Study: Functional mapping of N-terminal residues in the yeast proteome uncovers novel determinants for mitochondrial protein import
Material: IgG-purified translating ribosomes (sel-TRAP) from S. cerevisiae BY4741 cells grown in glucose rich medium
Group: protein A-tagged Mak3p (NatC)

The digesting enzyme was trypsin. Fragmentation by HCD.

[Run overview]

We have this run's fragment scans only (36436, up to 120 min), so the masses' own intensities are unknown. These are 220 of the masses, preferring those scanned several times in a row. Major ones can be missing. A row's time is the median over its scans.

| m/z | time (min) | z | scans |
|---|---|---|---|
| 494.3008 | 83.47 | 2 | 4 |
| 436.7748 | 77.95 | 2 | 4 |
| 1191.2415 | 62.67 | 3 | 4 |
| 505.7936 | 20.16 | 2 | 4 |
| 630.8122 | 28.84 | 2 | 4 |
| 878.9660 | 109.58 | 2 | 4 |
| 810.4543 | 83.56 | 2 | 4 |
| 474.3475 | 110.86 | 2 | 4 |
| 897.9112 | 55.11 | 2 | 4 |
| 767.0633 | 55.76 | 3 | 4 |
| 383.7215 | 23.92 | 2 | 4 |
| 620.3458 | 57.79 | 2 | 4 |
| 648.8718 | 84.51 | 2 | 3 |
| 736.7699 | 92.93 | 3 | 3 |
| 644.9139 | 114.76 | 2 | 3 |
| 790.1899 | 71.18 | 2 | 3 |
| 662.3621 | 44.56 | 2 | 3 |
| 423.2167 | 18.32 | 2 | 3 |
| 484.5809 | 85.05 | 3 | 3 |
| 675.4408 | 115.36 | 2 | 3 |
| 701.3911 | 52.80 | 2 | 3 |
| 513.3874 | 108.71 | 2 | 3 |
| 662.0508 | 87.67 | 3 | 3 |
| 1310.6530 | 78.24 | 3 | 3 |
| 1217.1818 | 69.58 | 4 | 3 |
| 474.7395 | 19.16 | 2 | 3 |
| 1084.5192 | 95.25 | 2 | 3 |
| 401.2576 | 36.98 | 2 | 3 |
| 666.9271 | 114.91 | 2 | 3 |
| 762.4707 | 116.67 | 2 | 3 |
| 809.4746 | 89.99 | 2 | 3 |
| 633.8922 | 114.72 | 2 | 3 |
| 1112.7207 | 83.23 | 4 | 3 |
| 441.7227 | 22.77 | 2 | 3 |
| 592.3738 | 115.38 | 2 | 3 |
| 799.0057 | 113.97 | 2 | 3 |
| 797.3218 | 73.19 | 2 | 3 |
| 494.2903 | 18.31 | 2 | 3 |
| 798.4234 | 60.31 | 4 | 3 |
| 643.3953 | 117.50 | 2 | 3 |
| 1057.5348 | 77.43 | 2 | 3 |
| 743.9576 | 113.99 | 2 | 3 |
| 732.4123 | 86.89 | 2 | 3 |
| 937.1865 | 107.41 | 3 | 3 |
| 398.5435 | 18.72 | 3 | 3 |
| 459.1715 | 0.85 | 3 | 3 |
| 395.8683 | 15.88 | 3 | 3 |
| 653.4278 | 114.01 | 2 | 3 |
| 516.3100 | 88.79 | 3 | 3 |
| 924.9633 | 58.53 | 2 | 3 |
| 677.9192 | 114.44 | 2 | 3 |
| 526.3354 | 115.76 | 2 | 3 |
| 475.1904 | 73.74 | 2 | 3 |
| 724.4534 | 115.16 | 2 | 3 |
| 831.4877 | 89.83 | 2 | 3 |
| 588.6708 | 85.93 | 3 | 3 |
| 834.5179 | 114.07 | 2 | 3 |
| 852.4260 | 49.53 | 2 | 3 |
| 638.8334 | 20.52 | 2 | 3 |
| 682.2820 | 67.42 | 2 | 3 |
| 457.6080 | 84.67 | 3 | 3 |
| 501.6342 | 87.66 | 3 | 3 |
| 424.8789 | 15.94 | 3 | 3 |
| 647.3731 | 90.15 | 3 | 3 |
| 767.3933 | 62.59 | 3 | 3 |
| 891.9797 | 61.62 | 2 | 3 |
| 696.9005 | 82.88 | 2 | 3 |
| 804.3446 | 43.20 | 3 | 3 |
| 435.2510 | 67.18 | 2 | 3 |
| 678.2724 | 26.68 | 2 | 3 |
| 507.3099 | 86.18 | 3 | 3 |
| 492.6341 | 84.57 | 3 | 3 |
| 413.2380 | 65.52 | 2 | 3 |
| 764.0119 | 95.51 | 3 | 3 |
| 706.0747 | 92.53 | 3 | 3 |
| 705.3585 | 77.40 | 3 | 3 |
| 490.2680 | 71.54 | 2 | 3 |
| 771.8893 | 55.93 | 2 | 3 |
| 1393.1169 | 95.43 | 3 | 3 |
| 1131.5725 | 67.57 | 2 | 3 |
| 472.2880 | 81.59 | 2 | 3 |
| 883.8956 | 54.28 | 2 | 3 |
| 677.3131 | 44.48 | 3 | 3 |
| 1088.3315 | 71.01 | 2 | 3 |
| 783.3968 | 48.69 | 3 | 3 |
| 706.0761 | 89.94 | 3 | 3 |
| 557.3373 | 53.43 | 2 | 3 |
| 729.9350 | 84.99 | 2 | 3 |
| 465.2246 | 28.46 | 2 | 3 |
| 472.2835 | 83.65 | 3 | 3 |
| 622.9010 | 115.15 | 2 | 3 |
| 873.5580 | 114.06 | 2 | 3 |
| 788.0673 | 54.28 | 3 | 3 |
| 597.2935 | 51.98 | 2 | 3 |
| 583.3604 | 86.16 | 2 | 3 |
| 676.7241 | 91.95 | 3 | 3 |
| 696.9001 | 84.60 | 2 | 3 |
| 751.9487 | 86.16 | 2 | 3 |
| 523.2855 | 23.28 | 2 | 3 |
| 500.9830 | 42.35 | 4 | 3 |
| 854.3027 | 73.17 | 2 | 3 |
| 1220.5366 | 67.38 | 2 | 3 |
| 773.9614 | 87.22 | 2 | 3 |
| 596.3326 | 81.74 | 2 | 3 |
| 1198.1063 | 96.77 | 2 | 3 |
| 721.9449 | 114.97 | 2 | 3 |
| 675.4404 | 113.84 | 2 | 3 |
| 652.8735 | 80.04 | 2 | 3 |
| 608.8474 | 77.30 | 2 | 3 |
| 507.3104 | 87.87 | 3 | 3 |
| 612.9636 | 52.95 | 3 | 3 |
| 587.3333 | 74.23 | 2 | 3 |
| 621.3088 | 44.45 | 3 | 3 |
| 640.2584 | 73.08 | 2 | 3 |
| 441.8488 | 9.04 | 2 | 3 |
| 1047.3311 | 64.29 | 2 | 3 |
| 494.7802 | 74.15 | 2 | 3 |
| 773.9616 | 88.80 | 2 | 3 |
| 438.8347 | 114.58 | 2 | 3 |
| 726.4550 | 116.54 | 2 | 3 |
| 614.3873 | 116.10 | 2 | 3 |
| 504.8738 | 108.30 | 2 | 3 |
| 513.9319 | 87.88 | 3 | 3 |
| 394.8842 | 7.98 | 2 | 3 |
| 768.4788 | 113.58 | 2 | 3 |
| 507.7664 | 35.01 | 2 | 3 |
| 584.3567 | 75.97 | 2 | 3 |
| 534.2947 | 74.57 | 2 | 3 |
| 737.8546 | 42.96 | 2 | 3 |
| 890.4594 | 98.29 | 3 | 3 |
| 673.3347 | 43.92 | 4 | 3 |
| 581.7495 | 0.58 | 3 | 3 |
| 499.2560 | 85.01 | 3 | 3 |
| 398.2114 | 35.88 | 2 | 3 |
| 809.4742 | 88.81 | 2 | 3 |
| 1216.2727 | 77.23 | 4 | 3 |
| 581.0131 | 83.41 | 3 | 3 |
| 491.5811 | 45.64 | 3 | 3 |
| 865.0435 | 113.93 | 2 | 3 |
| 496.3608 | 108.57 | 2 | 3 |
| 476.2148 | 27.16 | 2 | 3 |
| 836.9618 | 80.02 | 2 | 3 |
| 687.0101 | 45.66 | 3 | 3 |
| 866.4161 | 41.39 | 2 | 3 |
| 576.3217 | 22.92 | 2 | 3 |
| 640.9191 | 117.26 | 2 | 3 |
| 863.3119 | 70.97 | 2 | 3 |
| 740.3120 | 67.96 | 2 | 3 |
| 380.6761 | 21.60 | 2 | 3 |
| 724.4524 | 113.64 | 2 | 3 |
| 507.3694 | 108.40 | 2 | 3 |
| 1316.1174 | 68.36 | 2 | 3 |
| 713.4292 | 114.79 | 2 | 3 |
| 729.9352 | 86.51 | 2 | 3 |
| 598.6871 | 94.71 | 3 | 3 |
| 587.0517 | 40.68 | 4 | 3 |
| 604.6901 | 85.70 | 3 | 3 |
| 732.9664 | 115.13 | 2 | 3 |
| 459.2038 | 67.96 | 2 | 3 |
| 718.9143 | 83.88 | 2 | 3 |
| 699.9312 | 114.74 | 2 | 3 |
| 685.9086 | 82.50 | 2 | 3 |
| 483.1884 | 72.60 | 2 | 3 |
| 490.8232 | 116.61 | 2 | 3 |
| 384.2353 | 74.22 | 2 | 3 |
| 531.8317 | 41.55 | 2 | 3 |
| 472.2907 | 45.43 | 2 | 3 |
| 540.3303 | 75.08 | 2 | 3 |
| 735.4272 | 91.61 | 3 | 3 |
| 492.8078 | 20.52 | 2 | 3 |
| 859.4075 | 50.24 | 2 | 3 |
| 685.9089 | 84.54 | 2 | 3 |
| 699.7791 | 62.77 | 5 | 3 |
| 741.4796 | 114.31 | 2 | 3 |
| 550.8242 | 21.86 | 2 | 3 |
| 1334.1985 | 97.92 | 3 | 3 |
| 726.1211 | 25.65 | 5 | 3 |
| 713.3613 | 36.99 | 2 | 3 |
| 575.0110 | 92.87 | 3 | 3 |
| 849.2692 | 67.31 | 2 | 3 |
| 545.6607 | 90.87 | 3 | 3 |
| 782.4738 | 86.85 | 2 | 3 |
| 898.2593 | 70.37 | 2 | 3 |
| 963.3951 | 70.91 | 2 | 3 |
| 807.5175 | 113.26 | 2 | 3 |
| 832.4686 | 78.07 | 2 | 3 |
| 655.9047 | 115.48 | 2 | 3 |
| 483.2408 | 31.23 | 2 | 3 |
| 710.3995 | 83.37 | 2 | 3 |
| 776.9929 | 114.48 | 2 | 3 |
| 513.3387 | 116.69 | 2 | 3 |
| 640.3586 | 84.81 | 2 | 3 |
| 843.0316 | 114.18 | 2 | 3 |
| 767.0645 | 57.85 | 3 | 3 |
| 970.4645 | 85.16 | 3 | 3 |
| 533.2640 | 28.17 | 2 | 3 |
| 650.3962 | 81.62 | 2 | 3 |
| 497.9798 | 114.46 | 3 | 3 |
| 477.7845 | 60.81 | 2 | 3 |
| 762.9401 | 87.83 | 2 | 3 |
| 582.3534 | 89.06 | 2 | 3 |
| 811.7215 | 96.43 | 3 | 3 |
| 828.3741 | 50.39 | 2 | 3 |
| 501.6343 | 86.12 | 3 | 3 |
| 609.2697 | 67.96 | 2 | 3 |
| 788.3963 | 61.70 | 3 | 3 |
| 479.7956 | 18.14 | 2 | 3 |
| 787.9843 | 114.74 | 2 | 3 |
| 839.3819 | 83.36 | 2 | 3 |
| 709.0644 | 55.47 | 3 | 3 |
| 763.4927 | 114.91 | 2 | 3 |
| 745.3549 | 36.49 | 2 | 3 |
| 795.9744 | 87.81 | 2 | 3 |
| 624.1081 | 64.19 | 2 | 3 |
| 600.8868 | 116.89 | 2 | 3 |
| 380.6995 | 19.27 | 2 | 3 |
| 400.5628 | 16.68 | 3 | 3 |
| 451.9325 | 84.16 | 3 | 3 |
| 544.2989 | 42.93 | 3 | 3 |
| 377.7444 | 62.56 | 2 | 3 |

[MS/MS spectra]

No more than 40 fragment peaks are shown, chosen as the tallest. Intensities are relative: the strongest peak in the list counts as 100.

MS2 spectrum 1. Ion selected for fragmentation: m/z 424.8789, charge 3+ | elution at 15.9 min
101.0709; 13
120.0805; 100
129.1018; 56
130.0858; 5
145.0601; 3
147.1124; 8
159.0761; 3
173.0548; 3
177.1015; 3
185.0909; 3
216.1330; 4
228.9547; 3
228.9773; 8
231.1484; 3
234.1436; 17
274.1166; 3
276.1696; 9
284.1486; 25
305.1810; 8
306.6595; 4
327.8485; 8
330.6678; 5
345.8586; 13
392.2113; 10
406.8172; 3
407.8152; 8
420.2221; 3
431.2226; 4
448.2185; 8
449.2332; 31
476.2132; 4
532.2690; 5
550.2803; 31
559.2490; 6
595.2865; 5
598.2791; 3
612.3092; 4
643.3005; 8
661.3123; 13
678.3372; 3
Plausible peptides:
1. FKN(+0.98)GFQTGSASK 0.95
Annotation: y1 = 147.1124, y2 = 234.1436, y3 = 305.1810, y4 = 392.2113, y5 = 449.2332, y6 = 550.2803, y7 = 678.3372, b2 = 276.1696, b4 = 448.2185, b5 = 595.2865, y1-18 = 129.1018, y1-17 = 130.0858, y2-18 = 216.1330, y5-18 = 431.2226, y6-18 = 532.2690, y7-17 = 661.3123, y7-18^2+ = 330.6678, b9-17^2+ = 476.2132, a4 = 420.2221, int. GS = 145.0601, int. TG = 159.0761, int. N(+0.98)G = 173.0548, imm. Q = 101.0709, imm. F = 120.0805

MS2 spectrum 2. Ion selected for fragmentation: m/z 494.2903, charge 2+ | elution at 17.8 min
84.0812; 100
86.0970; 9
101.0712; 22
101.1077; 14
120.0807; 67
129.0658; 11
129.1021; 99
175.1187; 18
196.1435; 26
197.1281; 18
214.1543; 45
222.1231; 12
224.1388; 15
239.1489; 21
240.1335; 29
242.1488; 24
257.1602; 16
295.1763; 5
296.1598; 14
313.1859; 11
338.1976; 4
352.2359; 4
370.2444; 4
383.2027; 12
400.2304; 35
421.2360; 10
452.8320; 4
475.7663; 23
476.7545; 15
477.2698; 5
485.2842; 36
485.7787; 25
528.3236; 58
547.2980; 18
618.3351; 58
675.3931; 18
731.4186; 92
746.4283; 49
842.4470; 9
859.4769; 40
Plausible peptides:
1. KQIAFPQR 0.99
Annotation: y1 = 175.1187, y3 = 400.2304, y4 = 547.2980, y5 = 618.3351, y6 = 731.4186, y7 = 859.4769, b2 = 257.1602, b3 = 370.2444, y3-17 = 383.2027, y7-17 = 842.4470, b2-18 = 239.1489, b2-17 = 240.1335, b3-18 = 352.2359, a1 = 101.1077, parent-18^2+ = 485.2842, parent-17^2+ = 485.7787, int. QI-28 = 214.1543, int. QI = 242.1488, int. QIA = 313.1859, imm. K-17 = 84.0812, imm. L/I = 86.0970, imm. Q = 101.0712, imm. F = 120.0807

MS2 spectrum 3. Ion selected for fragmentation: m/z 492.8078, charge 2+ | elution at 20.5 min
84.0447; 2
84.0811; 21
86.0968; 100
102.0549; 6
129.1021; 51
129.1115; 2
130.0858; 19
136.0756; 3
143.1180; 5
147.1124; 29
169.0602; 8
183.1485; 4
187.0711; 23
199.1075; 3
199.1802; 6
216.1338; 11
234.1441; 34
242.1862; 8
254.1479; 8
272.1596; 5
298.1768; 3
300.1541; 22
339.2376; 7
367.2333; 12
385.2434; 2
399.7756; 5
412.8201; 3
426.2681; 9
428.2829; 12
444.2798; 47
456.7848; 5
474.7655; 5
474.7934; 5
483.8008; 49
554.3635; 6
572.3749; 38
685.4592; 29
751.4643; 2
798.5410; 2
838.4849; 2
Plausible peptides:
1. EGIIKPISK 0.99
Annotation: y1 = 147.1124, y2 = 234.1441, y4 = 444.2798, y5 = 572.3749, y6 = 685.4592, y7 = 798.5410, y7^2+ = 399.7756, y8^2+ = 428.2829, b2 = 187.0711, b3 = 300.1541, b7 = 751.4643, y1-18 = 129.1021, y1-17 = 130.0858, y2-18 = 216.1338, y4-18 = 426.2681, y5-18 = 554.3635, b2-18 = 169.0602, b7-18^2+ = 367.2333, a1 = 102.0549, a3 = 272.1596, parent-18^2+ = 483.8008, int. IK = 242.1862, int. PIS = 298.1768, int. IKP = 339.2376, imm. E-18 = 84.0447, imm. K-17 = 84.0811, imm. L/I = 86.0968

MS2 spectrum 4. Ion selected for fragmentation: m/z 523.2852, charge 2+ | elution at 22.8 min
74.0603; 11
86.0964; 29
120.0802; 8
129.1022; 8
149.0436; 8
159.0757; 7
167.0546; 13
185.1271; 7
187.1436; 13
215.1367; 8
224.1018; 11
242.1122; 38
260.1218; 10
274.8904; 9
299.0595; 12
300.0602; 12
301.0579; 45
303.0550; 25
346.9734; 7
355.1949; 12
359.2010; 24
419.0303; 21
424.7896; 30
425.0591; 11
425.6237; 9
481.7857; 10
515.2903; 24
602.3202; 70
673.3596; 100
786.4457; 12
Plausible peptides:
1. ASTLASGVPSR 0.99
Annotation: y3 = 359.2010, y5 = 515.2903, y6 = 602.3202, y7 = 673.3596, y8 = 786.4457, b2 = 159.0757, b3 = 260.1218, b3-18 = 242.1122, b4-18 = 355.1949, int. LA = 185.1271, int. TL-28 = 187.1436, int. TL = 215.1367, imm. T = 74.0603, imm. L/I = 86.0964

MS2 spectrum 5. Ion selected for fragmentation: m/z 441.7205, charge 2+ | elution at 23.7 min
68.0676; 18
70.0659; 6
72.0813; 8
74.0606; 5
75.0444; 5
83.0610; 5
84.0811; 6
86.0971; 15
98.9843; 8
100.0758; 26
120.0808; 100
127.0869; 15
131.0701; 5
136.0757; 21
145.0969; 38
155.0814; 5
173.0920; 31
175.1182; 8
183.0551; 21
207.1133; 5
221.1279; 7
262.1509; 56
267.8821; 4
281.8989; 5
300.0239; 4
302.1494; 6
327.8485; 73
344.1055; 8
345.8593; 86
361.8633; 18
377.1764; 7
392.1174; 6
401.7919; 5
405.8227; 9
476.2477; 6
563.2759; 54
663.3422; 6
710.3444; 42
Plausible peptides:
1. ATFSVDSR 0.99
Annotation: y1 = 175.1182, y2 = 262.1509, y3 = 377.1764, y4 = 476.2477, y5 = 563.2759, y6 = 710.3444, b2 = 173.0920, b2-18 = 155.0814, b3-18 = 302.1494, a2 = 145.0969, imm. V = 72.0813, imm. T = 74.0606, imm. F = 120.0808

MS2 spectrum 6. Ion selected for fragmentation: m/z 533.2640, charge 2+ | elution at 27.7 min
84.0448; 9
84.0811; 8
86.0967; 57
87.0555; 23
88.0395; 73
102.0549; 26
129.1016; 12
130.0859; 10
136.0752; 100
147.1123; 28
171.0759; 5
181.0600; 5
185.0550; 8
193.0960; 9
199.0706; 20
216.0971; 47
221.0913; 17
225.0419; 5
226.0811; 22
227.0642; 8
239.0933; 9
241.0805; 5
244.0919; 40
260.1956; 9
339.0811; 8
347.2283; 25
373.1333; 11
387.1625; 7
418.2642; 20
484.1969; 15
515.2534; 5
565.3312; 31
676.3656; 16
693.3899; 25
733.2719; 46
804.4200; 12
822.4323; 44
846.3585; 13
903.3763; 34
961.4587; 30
Plausible peptides:
1. NEEQFASIK 0.99
Annotation: y1 = 147.1123, y2 = 260.1956, y3 = 347.2283, y4 = 418.2642, y5 = 565.3312, y6 = 693.3899, y7 = 822.4323, b2 = 244.0919, b3 = 373.1333, y1-18 = 129.1016, y1-17 = 130.0859, y6-17 = 676.3656, y7-18 = 804.4200, b2-18 = 226.0811, b2-17 = 227.0642, a1 = 87.0555, a2 = 216.0971, imm. E-18 = 84.0448, imm. K-17 = 84.0811, imm. L/I = 86.0967, imm. E = 102.0549

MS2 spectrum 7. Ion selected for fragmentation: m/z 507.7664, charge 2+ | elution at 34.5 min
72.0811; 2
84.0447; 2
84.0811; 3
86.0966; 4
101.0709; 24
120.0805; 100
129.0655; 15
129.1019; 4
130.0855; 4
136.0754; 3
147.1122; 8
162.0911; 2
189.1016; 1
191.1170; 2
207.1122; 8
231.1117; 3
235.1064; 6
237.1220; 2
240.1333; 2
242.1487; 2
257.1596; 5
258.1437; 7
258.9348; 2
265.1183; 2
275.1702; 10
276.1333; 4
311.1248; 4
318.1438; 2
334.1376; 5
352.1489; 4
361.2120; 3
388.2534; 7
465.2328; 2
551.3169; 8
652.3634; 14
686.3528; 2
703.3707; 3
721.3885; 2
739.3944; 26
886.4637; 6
Plausible peptides:
1. GAFSTYIQK 0.99
Annotation: y1 = 147.1122, y2 = 275.1702, y3 = 388.2534, y4 = 551.3169, y5 = 652.3634, y6 = 739.3944, y7 = 886.4637, b2 = 129.0655, b3 = 276.1333, y1-18 = 129.1019, y1-17 = 130.0855, y2-18 = 257.1596, y2-17 = 258.1437, y6-18 = 721.3885, a2 = 101.0709, int. FS-28 = 207.1122, int. FS = 235.1064, int. TY-28 = 237.1220, int. IQ = 242.1487, int. TY = 265.1183, int. STY-18 = 334.1376, int. STY = 352.1489, int. STYI = 465.2328, imm. Q-17 = 84.0447, imm. K-17 = 84.0811, imm. L/I = 86.0966, imm. F = 120.0805, imm. Y = 136.0754

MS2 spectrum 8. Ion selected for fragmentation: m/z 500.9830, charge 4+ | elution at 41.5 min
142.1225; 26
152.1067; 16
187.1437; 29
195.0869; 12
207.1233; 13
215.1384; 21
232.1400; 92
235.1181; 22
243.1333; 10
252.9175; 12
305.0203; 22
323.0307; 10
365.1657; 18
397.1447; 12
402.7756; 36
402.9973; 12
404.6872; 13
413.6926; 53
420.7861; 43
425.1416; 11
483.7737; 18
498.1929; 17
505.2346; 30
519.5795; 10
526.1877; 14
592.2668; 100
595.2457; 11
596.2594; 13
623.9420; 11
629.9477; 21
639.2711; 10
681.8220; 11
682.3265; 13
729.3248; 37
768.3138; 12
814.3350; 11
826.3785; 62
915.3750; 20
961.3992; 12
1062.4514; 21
Plausible peptides:
1. LTDDGHLEFFPHSSAN(+0.98)GR 0.98
Annotation: y2 = 232.1400, y5 = 505.2346, y6 = 592.2668, y7 = 729.3248, y7^2+ = 365.1657, y8 = 826.3785, y8^2+ = 413.6926, y12^2+ = 681.8220, y14^3+ = 519.5795, y16^3+ = 596.2594, y17^3+ = 629.9477, b2 = 215.1384, b6 = 639.2711, y8-18^2+ = 404.6872, a2 = 187.1437, int. GH = 195.0869, int. PH-28 = 207.1233, int. PH = 235.1181, int. LE = 243.1333, int. DDGH = 425.1416, int. PHSSAN(+0.98) = 595.2457, y12^2+ iso1 = 682.3265

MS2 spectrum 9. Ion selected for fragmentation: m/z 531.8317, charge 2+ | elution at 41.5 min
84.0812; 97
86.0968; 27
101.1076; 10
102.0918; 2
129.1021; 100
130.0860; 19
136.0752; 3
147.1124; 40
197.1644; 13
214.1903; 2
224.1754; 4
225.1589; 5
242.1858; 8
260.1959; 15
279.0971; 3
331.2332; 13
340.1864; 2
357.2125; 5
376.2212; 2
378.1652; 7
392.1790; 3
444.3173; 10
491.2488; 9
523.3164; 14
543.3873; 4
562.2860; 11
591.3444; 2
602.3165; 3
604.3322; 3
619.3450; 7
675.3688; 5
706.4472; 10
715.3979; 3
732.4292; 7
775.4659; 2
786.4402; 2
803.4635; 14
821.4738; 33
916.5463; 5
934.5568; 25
Plausible peptides:
1. KLDYVLALK 0.99
Annotation: y1 = 147.1124, y2 = 260.1959, y3 = 331.2332, y4 = 444.3173, y5 = 543.3873, y6 = 706.4472, y7 = 821.4738, y8 = 934.5568, b2 = 242.1858, b3 = 357.2125, b5 = 619.3450, b6 = 732.4292, b7 = 803.4635, b8 = 916.5463, y1-18 = 129.1021, y1-17 = 130.0860, b2-18 = 224.1754, b2-17 = 225.1589, b3-17 = 340.1864, b5-17 = 602.3165, b6-17 = 715.3979, b7-17 = 786.4402, a1 = 101.1076, a2 = 214.1903, a5 = 591.3444, a7 = 775.4659, parent-17^2+ = 523.3164, int. DY = 279.0971, int. YVL = 376.2212, int. DYV = 378.1652, int. LDY = 392.1790, int. LDYV = 491.2488, imm. K-17 = 84.0812, imm. L/I = 86.0968, imm. Y = 136.0752

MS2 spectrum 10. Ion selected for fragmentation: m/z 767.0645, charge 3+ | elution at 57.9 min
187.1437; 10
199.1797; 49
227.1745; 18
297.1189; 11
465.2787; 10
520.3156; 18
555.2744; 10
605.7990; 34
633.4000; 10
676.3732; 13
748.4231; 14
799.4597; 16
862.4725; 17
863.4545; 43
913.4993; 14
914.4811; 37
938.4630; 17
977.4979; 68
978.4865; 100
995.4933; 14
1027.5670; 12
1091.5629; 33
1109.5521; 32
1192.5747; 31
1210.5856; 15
Plausible peptides:
1. IITHPNFNGNTLDNDIM(+15.99)LIK 0.90
Annotation: y3^2+ = 187.1437, y4 = 520.3156, y5 = 633.4000, y6 = 748.4231, y7 = 862.4725, y8 = 977.4979, b2 = 227.1745, b4 = 465.2787, b6 = 676.3732, y8-64 = 913.4993, b11-17 = 1192.5747, a2 = 199.1797

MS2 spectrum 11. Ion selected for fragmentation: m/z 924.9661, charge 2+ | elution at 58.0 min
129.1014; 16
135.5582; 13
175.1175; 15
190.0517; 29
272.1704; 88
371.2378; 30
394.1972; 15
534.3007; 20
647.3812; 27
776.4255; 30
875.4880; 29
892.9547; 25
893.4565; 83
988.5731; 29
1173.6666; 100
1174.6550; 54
Plausible peptides:
1. (+42.01)-M(+15.99)ENDKGQLVELYVPR 0.99
Annotation: y1 = 175.1175, y2 = 272.1704, y3 = 371.2378, y4 = 534.3007, y5 = 647.3812, y6 = 776.4255, y7 = 875.4880, y8 = 988.5731, y10 = 1173.6666, b1 = 190.0517, parent-64^2+ = 892.9547

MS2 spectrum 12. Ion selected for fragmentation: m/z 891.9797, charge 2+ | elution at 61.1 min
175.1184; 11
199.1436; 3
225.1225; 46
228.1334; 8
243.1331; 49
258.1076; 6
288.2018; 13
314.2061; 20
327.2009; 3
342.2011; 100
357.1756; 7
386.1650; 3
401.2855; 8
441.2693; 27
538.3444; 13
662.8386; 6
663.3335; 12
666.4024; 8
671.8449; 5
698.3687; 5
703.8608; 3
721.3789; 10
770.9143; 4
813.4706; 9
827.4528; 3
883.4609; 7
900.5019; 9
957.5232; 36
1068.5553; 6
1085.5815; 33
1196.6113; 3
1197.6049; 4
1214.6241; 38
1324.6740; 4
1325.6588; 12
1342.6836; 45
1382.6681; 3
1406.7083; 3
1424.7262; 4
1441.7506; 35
Plausible peptides:
1. (+42.01)-SLVVQEQGSFQHILR 0.99
Annotation: y1 = 175.1184, y2 = 288.2018, y3 = 401.2855, y4 = 538.3444, y5 = 666.4024, y6 = 813.4706, y7 = 900.5019, y8 = 957.5232, y9 = 1085.5815, y10 = 1214.6241, y11 = 1342.6836, y11^2+ = 671.8449, y12 = 1441.7506, y12^2+ = 721.3789, y13^2+ = 770.9143, y14^2+ = 827.4528, b2 = 243.1331, b3 = 342.2011, b4 = 441.2693, b6 = 698.3687, b12 = 1382.6681, y9-17 = 1068.5553, y10-18 = 1196.6113, y10-17 = 1197.6049, y11-18 = 1324.6740, y11-17 = 1325.6588, y11-18^2+ = 662.8386, y11-17^2+ = 663.3335, y12-17 = 1424.7262, b2-18 = 225.1225, a3 = 314.2061, int. VV = 199.1436, int. VQ = 228.1334, int. QE = 258.1076, int. VVQ = 327.2009, int. VQE = 357.1756, int. QEQ = 386.1650

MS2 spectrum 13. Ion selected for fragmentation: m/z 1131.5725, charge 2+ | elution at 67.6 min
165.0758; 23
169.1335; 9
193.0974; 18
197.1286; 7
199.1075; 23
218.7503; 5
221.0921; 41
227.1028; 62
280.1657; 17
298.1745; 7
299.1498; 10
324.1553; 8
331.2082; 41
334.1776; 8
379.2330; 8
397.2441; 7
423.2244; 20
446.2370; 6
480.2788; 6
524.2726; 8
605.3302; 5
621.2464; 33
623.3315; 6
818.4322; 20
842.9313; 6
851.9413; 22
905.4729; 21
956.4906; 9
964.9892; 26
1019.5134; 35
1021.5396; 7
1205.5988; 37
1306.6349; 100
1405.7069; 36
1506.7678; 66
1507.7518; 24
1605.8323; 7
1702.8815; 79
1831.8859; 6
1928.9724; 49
Plausible peptides:
1. GYLPEPVTVTWNSGTLTN(+0.98)GVR 0.99
Annotation: y3 = 331.2082, y4 = 446.2370, y8 = 818.4322, y9 = 905.4729, y10 = 1019.5134, y11 = 1205.5988, y12 = 1306.6349, y13 = 1405.7069, y14 = 1506.7678, y15 = 1605.8323, y16 = 1702.8815, y16^2+ = 851.9413, y17 = 1831.8859, y18 = 1928.9724, y18^2+ = 964.9892, y19^2+ = 1021.5396, b2 = 221.0921, b3 = 334.1776, b9 = 956.4906, y16-18^2+ = 842.9313, a2 = 193.0974, int. PV-28 = 169.1335, int. PV = 197.1286, int. PE-28 = 199.1075, int. PE = 227.1028, int. PVT-18 = 280.1657, int. PVT = 298.1745, int. PEP = 324.1553, int. PVTV = 397.2441, int. PEPV = 423.2244, int. PEPVT = 524.2726

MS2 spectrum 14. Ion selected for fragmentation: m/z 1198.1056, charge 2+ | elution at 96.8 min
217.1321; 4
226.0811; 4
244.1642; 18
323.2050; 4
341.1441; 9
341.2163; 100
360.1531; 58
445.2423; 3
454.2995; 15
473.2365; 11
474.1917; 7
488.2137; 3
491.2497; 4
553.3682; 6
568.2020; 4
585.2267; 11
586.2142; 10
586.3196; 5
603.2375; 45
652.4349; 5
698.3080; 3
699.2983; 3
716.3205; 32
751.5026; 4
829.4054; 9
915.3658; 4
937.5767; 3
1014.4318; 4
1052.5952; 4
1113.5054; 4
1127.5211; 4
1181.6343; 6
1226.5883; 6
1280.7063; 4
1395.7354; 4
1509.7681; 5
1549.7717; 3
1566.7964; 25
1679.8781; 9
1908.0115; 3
Plausible peptides:
1. (+42.01)-SNPFDLLGNDVEDADVVVLPPK 0.99
Annotation: y2 = 244.1642, y3 = 341.2163, y4 = 454.2995, y5 = 553.3682, y6 = 652.4349, y7 = 751.5026, y9 = 937.5767, y10 = 1052.5952, y11 = 1181.6343, y12 = 1280.7063, y13 = 1395.7354, y14 = 1509.7681, y15 = 1566.7964, y16 = 1679.8781, b3 = 341.1441, b4 = 488.2137, b5 = 603.2375, b6 = 716.3205, b7 = 829.4054, y3-18 = 323.2050, y15-17 = 1549.7717, b2-18 = 226.0811, b5-18 = 585.2267, b5-17 = 586.2142, b6-18 = 698.3080, b6-17 = 699.2983, int. PFD = 360.1531, int. PFDL = 473.2365, int. PFDLL = 586.3196

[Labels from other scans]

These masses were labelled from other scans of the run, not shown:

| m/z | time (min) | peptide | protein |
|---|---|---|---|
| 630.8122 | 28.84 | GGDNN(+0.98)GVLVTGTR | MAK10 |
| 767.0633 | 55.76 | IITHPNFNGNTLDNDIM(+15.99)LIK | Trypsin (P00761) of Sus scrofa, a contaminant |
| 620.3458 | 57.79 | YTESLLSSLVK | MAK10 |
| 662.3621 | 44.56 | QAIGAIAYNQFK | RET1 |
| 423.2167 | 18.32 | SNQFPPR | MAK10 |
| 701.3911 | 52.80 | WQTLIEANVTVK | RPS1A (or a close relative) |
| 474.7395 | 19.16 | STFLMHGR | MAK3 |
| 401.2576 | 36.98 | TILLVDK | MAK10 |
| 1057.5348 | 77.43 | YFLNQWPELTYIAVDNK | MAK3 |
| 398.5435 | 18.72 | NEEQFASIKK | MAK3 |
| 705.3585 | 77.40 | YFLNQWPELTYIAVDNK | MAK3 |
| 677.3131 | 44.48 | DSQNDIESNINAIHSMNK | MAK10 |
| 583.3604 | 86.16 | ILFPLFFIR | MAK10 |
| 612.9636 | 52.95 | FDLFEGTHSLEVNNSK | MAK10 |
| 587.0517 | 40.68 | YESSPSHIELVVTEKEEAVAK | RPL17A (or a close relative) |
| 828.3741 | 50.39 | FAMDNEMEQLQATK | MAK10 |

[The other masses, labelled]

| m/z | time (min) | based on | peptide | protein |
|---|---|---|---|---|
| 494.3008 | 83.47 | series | likely an ethoxylated polymer, in a series with steps of C2H4O | - |
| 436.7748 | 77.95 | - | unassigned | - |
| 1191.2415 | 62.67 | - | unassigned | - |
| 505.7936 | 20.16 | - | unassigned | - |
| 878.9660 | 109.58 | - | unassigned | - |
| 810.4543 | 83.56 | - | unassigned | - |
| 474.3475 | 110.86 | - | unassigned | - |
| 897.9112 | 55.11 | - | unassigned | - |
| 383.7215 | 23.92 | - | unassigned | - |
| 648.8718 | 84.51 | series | likely an ethoxylated polymer, in a series with steps of C2H4O | - |
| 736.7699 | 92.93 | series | likely an ethoxylated polymer, in a series with steps of C2H4O | - |
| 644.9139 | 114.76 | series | likely an ethoxylated polymer, in a series with steps of C2H4O | - |
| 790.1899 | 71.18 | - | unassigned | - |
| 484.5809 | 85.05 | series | likely an ethoxylated polymer, in a series with steps of C2H4O | - |
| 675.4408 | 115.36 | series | likely an ethoxylated polymer, in a series with steps of C2H4O | - |
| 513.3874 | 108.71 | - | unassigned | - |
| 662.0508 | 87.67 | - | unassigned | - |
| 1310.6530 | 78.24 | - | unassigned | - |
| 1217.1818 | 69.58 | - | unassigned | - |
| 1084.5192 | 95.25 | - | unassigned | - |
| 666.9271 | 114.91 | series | likely an ethoxylated polymer, in a series with steps of C2H4O | - |
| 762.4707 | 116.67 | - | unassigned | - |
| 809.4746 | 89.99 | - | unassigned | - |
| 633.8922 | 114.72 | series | likely an ethoxylated polymer, in a series with steps of C2H4O | - |
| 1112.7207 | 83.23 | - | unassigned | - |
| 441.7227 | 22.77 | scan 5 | ATFSVDSR | VMA1 |
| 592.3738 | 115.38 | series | likely an ethoxylated polymer, in a series with steps of C2H4O | - |
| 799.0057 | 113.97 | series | likely an ethoxylated polymer, in a series with steps of C2H4O | - |
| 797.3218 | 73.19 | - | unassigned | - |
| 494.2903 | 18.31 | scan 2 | KQIAFPQR | RPL35A |
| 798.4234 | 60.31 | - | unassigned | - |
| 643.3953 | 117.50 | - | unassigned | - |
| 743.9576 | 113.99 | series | likely an ethoxylated polymer, in a series with steps of C2H4O | - |
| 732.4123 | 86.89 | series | likely an ethoxylated polymer, in a series with steps of C2H4O | - |
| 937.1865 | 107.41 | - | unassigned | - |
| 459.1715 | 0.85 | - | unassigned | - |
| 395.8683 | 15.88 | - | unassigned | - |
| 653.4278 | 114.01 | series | likely an ethoxylated polymer, in a series with steps of C2H4O | - |
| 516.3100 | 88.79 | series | likely an ethoxylated polymer, in a series with steps of C2H4O | - |
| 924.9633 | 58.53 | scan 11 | (+42.01)-M(+15.99)ENDKGQLVELYVPR | RPS21A (or a close relative) |
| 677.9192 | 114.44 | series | likely an ethoxylated polymer, in a series with steps of C2H4O | - |
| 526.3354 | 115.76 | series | likely an ethoxylated polymer, in a series with steps of C2H4O | - |
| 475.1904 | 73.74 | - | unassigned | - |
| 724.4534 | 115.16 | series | likely an ethoxylated polymer, in a series with steps of C2H4O | - |
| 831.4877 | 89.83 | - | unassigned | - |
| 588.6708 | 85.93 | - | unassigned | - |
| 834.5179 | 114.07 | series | likely an ethoxylated polymer, in a series with steps of C2H4O | - |
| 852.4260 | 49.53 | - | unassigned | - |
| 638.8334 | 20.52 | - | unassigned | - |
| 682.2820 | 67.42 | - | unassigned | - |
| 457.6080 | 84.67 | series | likely an ethoxylated polymer, in a series with steps of C2H4O | - |
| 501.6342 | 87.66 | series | likely an ethoxylated polymer, in a series with steps of C2H4O | - |
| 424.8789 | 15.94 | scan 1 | FKN(+0.98)GFQTGSASK | RPL37A |
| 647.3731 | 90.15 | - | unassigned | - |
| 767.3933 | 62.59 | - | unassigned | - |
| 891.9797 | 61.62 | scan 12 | (+42.01)-SLVVQEQGSFQHILR | RPS18A |
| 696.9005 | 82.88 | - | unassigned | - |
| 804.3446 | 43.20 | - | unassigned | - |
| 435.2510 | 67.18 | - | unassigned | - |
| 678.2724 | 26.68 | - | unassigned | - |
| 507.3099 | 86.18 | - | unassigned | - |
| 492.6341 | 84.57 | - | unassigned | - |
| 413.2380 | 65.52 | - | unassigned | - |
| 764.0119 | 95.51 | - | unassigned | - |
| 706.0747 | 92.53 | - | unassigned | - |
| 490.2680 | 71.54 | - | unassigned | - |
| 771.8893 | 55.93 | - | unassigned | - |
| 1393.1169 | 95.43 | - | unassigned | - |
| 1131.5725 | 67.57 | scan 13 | GYLPEPVTVTWNSGTLTN(+0.98)GVR | - |
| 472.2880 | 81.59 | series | likely an ethoxylated polymer, in a series with steps of C2H4O | - |
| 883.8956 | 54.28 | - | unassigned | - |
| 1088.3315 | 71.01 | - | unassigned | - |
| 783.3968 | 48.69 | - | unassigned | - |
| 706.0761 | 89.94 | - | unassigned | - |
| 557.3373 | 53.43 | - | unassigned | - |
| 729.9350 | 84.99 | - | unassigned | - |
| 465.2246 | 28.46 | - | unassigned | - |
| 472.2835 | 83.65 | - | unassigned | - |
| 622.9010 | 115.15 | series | likely an ethoxylated polymer, in a series with steps of C2H4O | - |
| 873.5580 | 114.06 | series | likely an ethoxylated polymer, in a series with steps of C2H4O | - |
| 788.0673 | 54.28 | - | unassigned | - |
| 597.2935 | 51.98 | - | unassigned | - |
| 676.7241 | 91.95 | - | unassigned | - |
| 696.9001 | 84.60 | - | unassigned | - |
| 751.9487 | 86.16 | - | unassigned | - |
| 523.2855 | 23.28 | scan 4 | ASTLASGVPSR | - |
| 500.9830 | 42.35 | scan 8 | LTDDGHLEFFPHSSAN(+0.98)GR | CDC33 |
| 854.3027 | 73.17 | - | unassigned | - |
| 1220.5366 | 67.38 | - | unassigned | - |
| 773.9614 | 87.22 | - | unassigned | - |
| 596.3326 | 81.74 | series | likely an ethoxylated polymer, in a series with steps of C2H4O | - |
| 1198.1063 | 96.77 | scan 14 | (+42.01)-SNPFDLLGNDVEDADVVVLPPK | STM1 |
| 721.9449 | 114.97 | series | likely an ethoxylated polymer, in a series with steps of C2H4O | - |
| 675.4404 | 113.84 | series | likely an ethoxylated polymer, in a series with steps of C2H4O | - |
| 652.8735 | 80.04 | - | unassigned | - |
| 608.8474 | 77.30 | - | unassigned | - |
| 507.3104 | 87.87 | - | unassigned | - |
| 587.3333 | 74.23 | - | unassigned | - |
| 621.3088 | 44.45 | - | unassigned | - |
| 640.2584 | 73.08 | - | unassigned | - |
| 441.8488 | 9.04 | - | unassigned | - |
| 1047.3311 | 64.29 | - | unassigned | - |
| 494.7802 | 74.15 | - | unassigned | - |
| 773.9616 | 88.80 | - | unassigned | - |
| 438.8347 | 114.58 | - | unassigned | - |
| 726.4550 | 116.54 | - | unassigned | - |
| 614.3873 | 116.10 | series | likely an ethoxylated polymer, in a series with steps of C2H4O | - |
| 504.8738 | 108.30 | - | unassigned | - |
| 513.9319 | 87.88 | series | likely an ethoxylated polymer, in a series with steps of C2H4O | - |
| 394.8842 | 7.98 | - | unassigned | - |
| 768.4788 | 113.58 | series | likely an ethoxylated polymer, in a series with steps of C2H4O | - |
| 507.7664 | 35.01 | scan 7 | GAFSTYIQK | MAK10 |
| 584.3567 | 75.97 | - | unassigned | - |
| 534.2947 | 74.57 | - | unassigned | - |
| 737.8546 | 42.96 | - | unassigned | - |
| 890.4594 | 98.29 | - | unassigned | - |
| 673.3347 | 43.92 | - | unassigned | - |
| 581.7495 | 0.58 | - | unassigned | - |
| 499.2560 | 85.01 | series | likely an ethoxylated polymer, in a series with steps of C2H4O | - |
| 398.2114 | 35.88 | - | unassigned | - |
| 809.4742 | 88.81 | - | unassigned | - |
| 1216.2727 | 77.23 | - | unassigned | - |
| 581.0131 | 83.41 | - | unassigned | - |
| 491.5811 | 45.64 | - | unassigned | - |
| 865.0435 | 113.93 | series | likely an ethoxylated polymer, in a series with steps of C2H4O | - |
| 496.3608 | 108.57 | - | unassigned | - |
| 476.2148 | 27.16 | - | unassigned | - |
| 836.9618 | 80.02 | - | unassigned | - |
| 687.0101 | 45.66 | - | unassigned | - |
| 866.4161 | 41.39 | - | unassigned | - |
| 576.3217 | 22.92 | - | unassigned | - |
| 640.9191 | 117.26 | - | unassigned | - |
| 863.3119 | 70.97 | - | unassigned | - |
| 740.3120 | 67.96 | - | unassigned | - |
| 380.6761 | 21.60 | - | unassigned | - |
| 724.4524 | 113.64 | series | likely an ethoxylated polymer, in a series with steps of C2H4O | - |
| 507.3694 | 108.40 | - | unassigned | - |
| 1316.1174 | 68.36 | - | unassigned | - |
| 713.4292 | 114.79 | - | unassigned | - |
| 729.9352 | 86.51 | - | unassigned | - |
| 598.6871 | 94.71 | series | likely an ethoxylated polymer, in a series with steps of C2H4O | - |
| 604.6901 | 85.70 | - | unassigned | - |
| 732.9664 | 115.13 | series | likely an ethoxylated polymer, in a series with steps of C2H4O | - |
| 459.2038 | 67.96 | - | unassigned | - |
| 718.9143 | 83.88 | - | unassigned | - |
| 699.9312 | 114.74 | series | likely an ethoxylated polymer, in a series with steps of C2H4O | - |
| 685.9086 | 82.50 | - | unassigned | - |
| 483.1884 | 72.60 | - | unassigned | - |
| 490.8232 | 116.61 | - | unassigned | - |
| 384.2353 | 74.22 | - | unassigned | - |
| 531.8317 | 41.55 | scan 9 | KLDYVLALK | RPS9A (or a close relative) |
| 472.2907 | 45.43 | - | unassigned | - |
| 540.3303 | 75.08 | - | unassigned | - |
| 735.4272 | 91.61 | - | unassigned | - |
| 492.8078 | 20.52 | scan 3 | EGIIKPISK | RPS25A (or a close relative) |
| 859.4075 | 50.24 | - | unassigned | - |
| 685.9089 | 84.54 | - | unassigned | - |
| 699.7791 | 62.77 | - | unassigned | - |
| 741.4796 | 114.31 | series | likely an ethoxylated polymer, in a series with steps of C2H4O | - |
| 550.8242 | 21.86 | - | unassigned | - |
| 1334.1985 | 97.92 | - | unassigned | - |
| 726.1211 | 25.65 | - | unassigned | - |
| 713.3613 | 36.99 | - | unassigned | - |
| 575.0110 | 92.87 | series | likely an ethoxylated polymer, in a series with steps of C2H4O | - |
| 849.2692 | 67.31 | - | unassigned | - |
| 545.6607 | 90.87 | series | likely an ethoxylated polymer, in a series with steps of C2H4O | - |
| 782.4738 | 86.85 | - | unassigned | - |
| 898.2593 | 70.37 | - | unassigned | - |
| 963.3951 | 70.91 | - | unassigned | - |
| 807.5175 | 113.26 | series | likely an ethoxylated polymer, in a series with steps of C2H4O | - |
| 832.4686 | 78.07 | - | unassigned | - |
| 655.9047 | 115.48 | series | likely an ethoxylated polymer, in a series with steps of C2H4O | - |
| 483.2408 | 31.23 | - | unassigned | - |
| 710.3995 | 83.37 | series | likely an ethoxylated polymer, in a series with steps of C2H4O | - |
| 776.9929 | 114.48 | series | likely an ethoxylated polymer, in a series with steps of C2H4O | - |
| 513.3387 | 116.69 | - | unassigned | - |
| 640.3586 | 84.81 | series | likely an ethoxylated polymer, in a series with steps of C2H4O | - |
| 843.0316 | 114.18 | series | likely an ethoxylated polymer, in a series with steps of C2H4O | - |
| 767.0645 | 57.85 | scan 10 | IITHPNFNGNTLDNDIM(+15.99)LIK | Trypsin (P00761) of Sus scrofa, a contaminant |
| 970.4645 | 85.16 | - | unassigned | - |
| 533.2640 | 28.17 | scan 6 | NEEQFASIK | MAK3 |
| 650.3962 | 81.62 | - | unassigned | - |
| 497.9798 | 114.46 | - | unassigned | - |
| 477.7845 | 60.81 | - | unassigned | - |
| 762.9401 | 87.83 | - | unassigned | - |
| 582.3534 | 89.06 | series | likely an ethoxylated polymer, in a series with steps of C2H4O | - |
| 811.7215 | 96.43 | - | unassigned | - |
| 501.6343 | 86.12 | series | likely an ethoxylated polymer, in a series with steps of C2H4O | - |
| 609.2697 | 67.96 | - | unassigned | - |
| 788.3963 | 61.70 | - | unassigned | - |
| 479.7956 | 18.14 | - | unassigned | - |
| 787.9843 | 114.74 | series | likely an ethoxylated polymer, in a series with steps of C2H4O | - |
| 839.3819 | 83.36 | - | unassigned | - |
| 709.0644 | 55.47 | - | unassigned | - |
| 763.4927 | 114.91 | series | likely an ethoxylated polymer, in a series with steps of C2H4O | - |
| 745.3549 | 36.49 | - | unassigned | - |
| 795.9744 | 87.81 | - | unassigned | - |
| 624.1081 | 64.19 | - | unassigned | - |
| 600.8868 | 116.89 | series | likely an ethoxylated polymer, in a series with steps of C2H4O | - |
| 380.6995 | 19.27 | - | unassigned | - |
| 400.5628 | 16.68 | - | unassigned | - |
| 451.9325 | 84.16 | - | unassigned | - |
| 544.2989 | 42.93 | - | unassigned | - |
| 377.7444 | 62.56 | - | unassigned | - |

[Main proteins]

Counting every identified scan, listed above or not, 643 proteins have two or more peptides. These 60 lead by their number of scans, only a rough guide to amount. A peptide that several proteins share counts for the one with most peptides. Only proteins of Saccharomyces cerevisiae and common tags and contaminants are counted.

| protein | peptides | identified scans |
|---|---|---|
| N-alpha-acetyltransferase 35, NatC auxiliary subunit (MAK10, Q02197) | 45 | 122 |
| Small ribosomal subunit protein RACK1 (ASC1, P38011) | 35 | 114 |
| Large ribosomal subunit protein uL3 (RPL3, P14126) | 26 | 106 |
| Large ribosomal subunit protein uL4A (RPL4A, P10664) | 24 | 97 |
| Polyadenylate-binding protein, cytoplasmic and nuclear (PAB1, P04147) | 34 | 90 |
| Clustered mitochondria protein 1 (CLU1, Q03690) | 53 | 81 |
| Large ribosomal subunit protein uL30A (RPL7A, P05737) (or a close relative) | 20 | 76 |
| Elongation factor 3A (YEF3, P16521) | 40 | 70 |
| Nuclear segregation protein BFR1 (BFR1, P38934) | 35 | 70 |
| Small ribosomal subunit protein eS1A (RPS1A, P33442) | 25 | 67 |
| N-alpha-acetyltransferase 30 (MAK3, Q03503) | 20 | 67 |
| Protein SCP160 (SCP160, P06105) | 55 | 66 |
| Ribosome-associated molecular chaperone SSB2 (SSB2, P40150) | 37 | 64 |
| Ribosome-associated complex subunit SSZ1 (SSZ1, P38788) | 34 | 53 |
| Large ribosomal subunit protein uL2B (RPL2B, P0CX46) | 17 | 53 |
| Small ribosomal subunit protein eS4B (RPS4B, P0CX36) | 19 | 52 |
| Keratin, type I cytoskeletal 9 (KRT9, P35527, Homo sapiens), a common contaminant | 28 | 51 |
| Large ribosomal subunit protein eL8B (RPL8B, P29453) | 18 | 50 |
| Transposon Ty1-ER1 Gag-Pol polyprotein (TY1B-ER1, Q03612) (or a close relative) | 40 | 49 |
| 5'-3' exoribonuclease 1 (XRN1, P22147) | 41 | 48 |
| Small ribosomal subunit protein uS5 (RPS2, P25443) | 20 | 43 |
| rRNA biogenesis protein RRP5 (RRP5, Q05022) | 39 | 42 |
| Keratin, type II cytoskeletal 1 (KRT1, P04264, Homo sapiens), a common contaminant | 27 | 42 |
| Large ribosomal subunit protein uL16 (RPL10, P41805) | 13 | 42 |
| Small ribosomal subunit protein uS13A (RPS18A, P0CX55) | 10 | 42 |
| C-1-tetrahydrofolate synthase, cytoplasmic (ADE3, P07245) | 35 | 41 |
| Large ribosomal subunit protein uL10 (RPP0, P05317) | 13 | 41 |
| Large ribosomal subunit protein uL15 (RPL28, P02406) | 12 | 41 |
| Large ribosomal subunit protein uL22A (RPL17A, P05740) | 11 | 40 |
| Small ribosomal subunit protein uS2B (RPS0B, P46654) (or a close relative) | 15 | 39 |
| Small ribosomal subunit protein uS19 (RPS15, Q01855) | 12 | 39 |
| Small ribosomal subunit protein eS6A (RPS6A, P0CX37) | 15 | 38 |
| Trypsin (P00761, Sus scrofa), a common contaminant | 11 | 38 |
| Large ribosomal subunit protein P2B (RPP2B, P02400) | 10 | 38 |
| Large ribosomal subunit protein eL27A (RPL27A, P0C2H6) (or a close relative) | 10 | 38 |
| Inosine-5'-monophosphate dehydrogenase 3 (IMD3, P50095) | 22 | 37 |
| DNA-directed RNA polymerase I subunit RPA190 (RPA190, P10964) | 32 | 36 |
| Small ribosomal subunit protein uS3 (RPS3, P05750) | 16 | 36 |
| Small ribosomal subunit protein eS8A (RPS8A, P0CX39) | 9 | 36 |
| Suppressor protein STM1 (STM1, P39015) | 12 | 34 |
| Keratin, type I cytoskeletal 10 (KRT10, P13645, Homo sapiens), a common contaminant | 24 | 33 |
| Small ribosomal subunit protein uS11A (RPS14A, P06367) | 14 | 33 |
| Large ribosomal subunit protein eL20A (RPL20A, P0CX23) | 10 | 33 |
| Small ribosomal subunit protein eS17B (RPS17B, P14127) (or a close relative) | 10 | 33 |
| Tricalbin-3 (TCB3, Q03640) | 31 | 32 |
| Small ribosomal subunit protein uS7 (RPS5, P26783) | 16 | 32 |
| 2-oxoglutarate dehydrogenase, mitochondrial (KGD1, P20967) | 26 | 31 |
| N-alpha-acetyltransferase 38, NatC auxiliary subunit (MAK31, P23059) | 9 | 31 |
| Large ribosomal subunit protein eL14A (RPL14A, P36105) (or a close relative) | 8 | 31 |
| Elongation factor 2 (EFT1, P32324) | 28 | 30 |
| Small ribosomal subunit protein uS4A (RPS9A, O13516) (or a close relative) | 11 | 30 |
| Small ribosomal subunit protein eS7A (RPS7A, P26786) | 11 | 30 |
| 1,3-beta-glucan synthase component FKS1 (FKS1, P38631) | 25 | 29 |
| Immunoglobulin G-binding protein A (spa, P38507, Staphylococcus aureus), a common contaminant | 19 | 29 |
| Zuotin (ZUO1, P32527) | 17 | 29 |
| Large ribosomal subunit protein eL6A (RPL6A, Q02326) | 14 | 29 |
| Large ribosomal subunit protein uL5A (RPL11A, P0C0W9) (or a close relative) | 11 | 29 |
| Large ribosomal subunit protein uL29A (RPL35A, P0CX84) | 9 | 29 |
| Phosphoglycerate mutase 1 (GPM1, P00950) | 13 | 28 |
| Small ribosomal subunit protein uS17A (RPS11A, P0CX47) | 9 | 28 |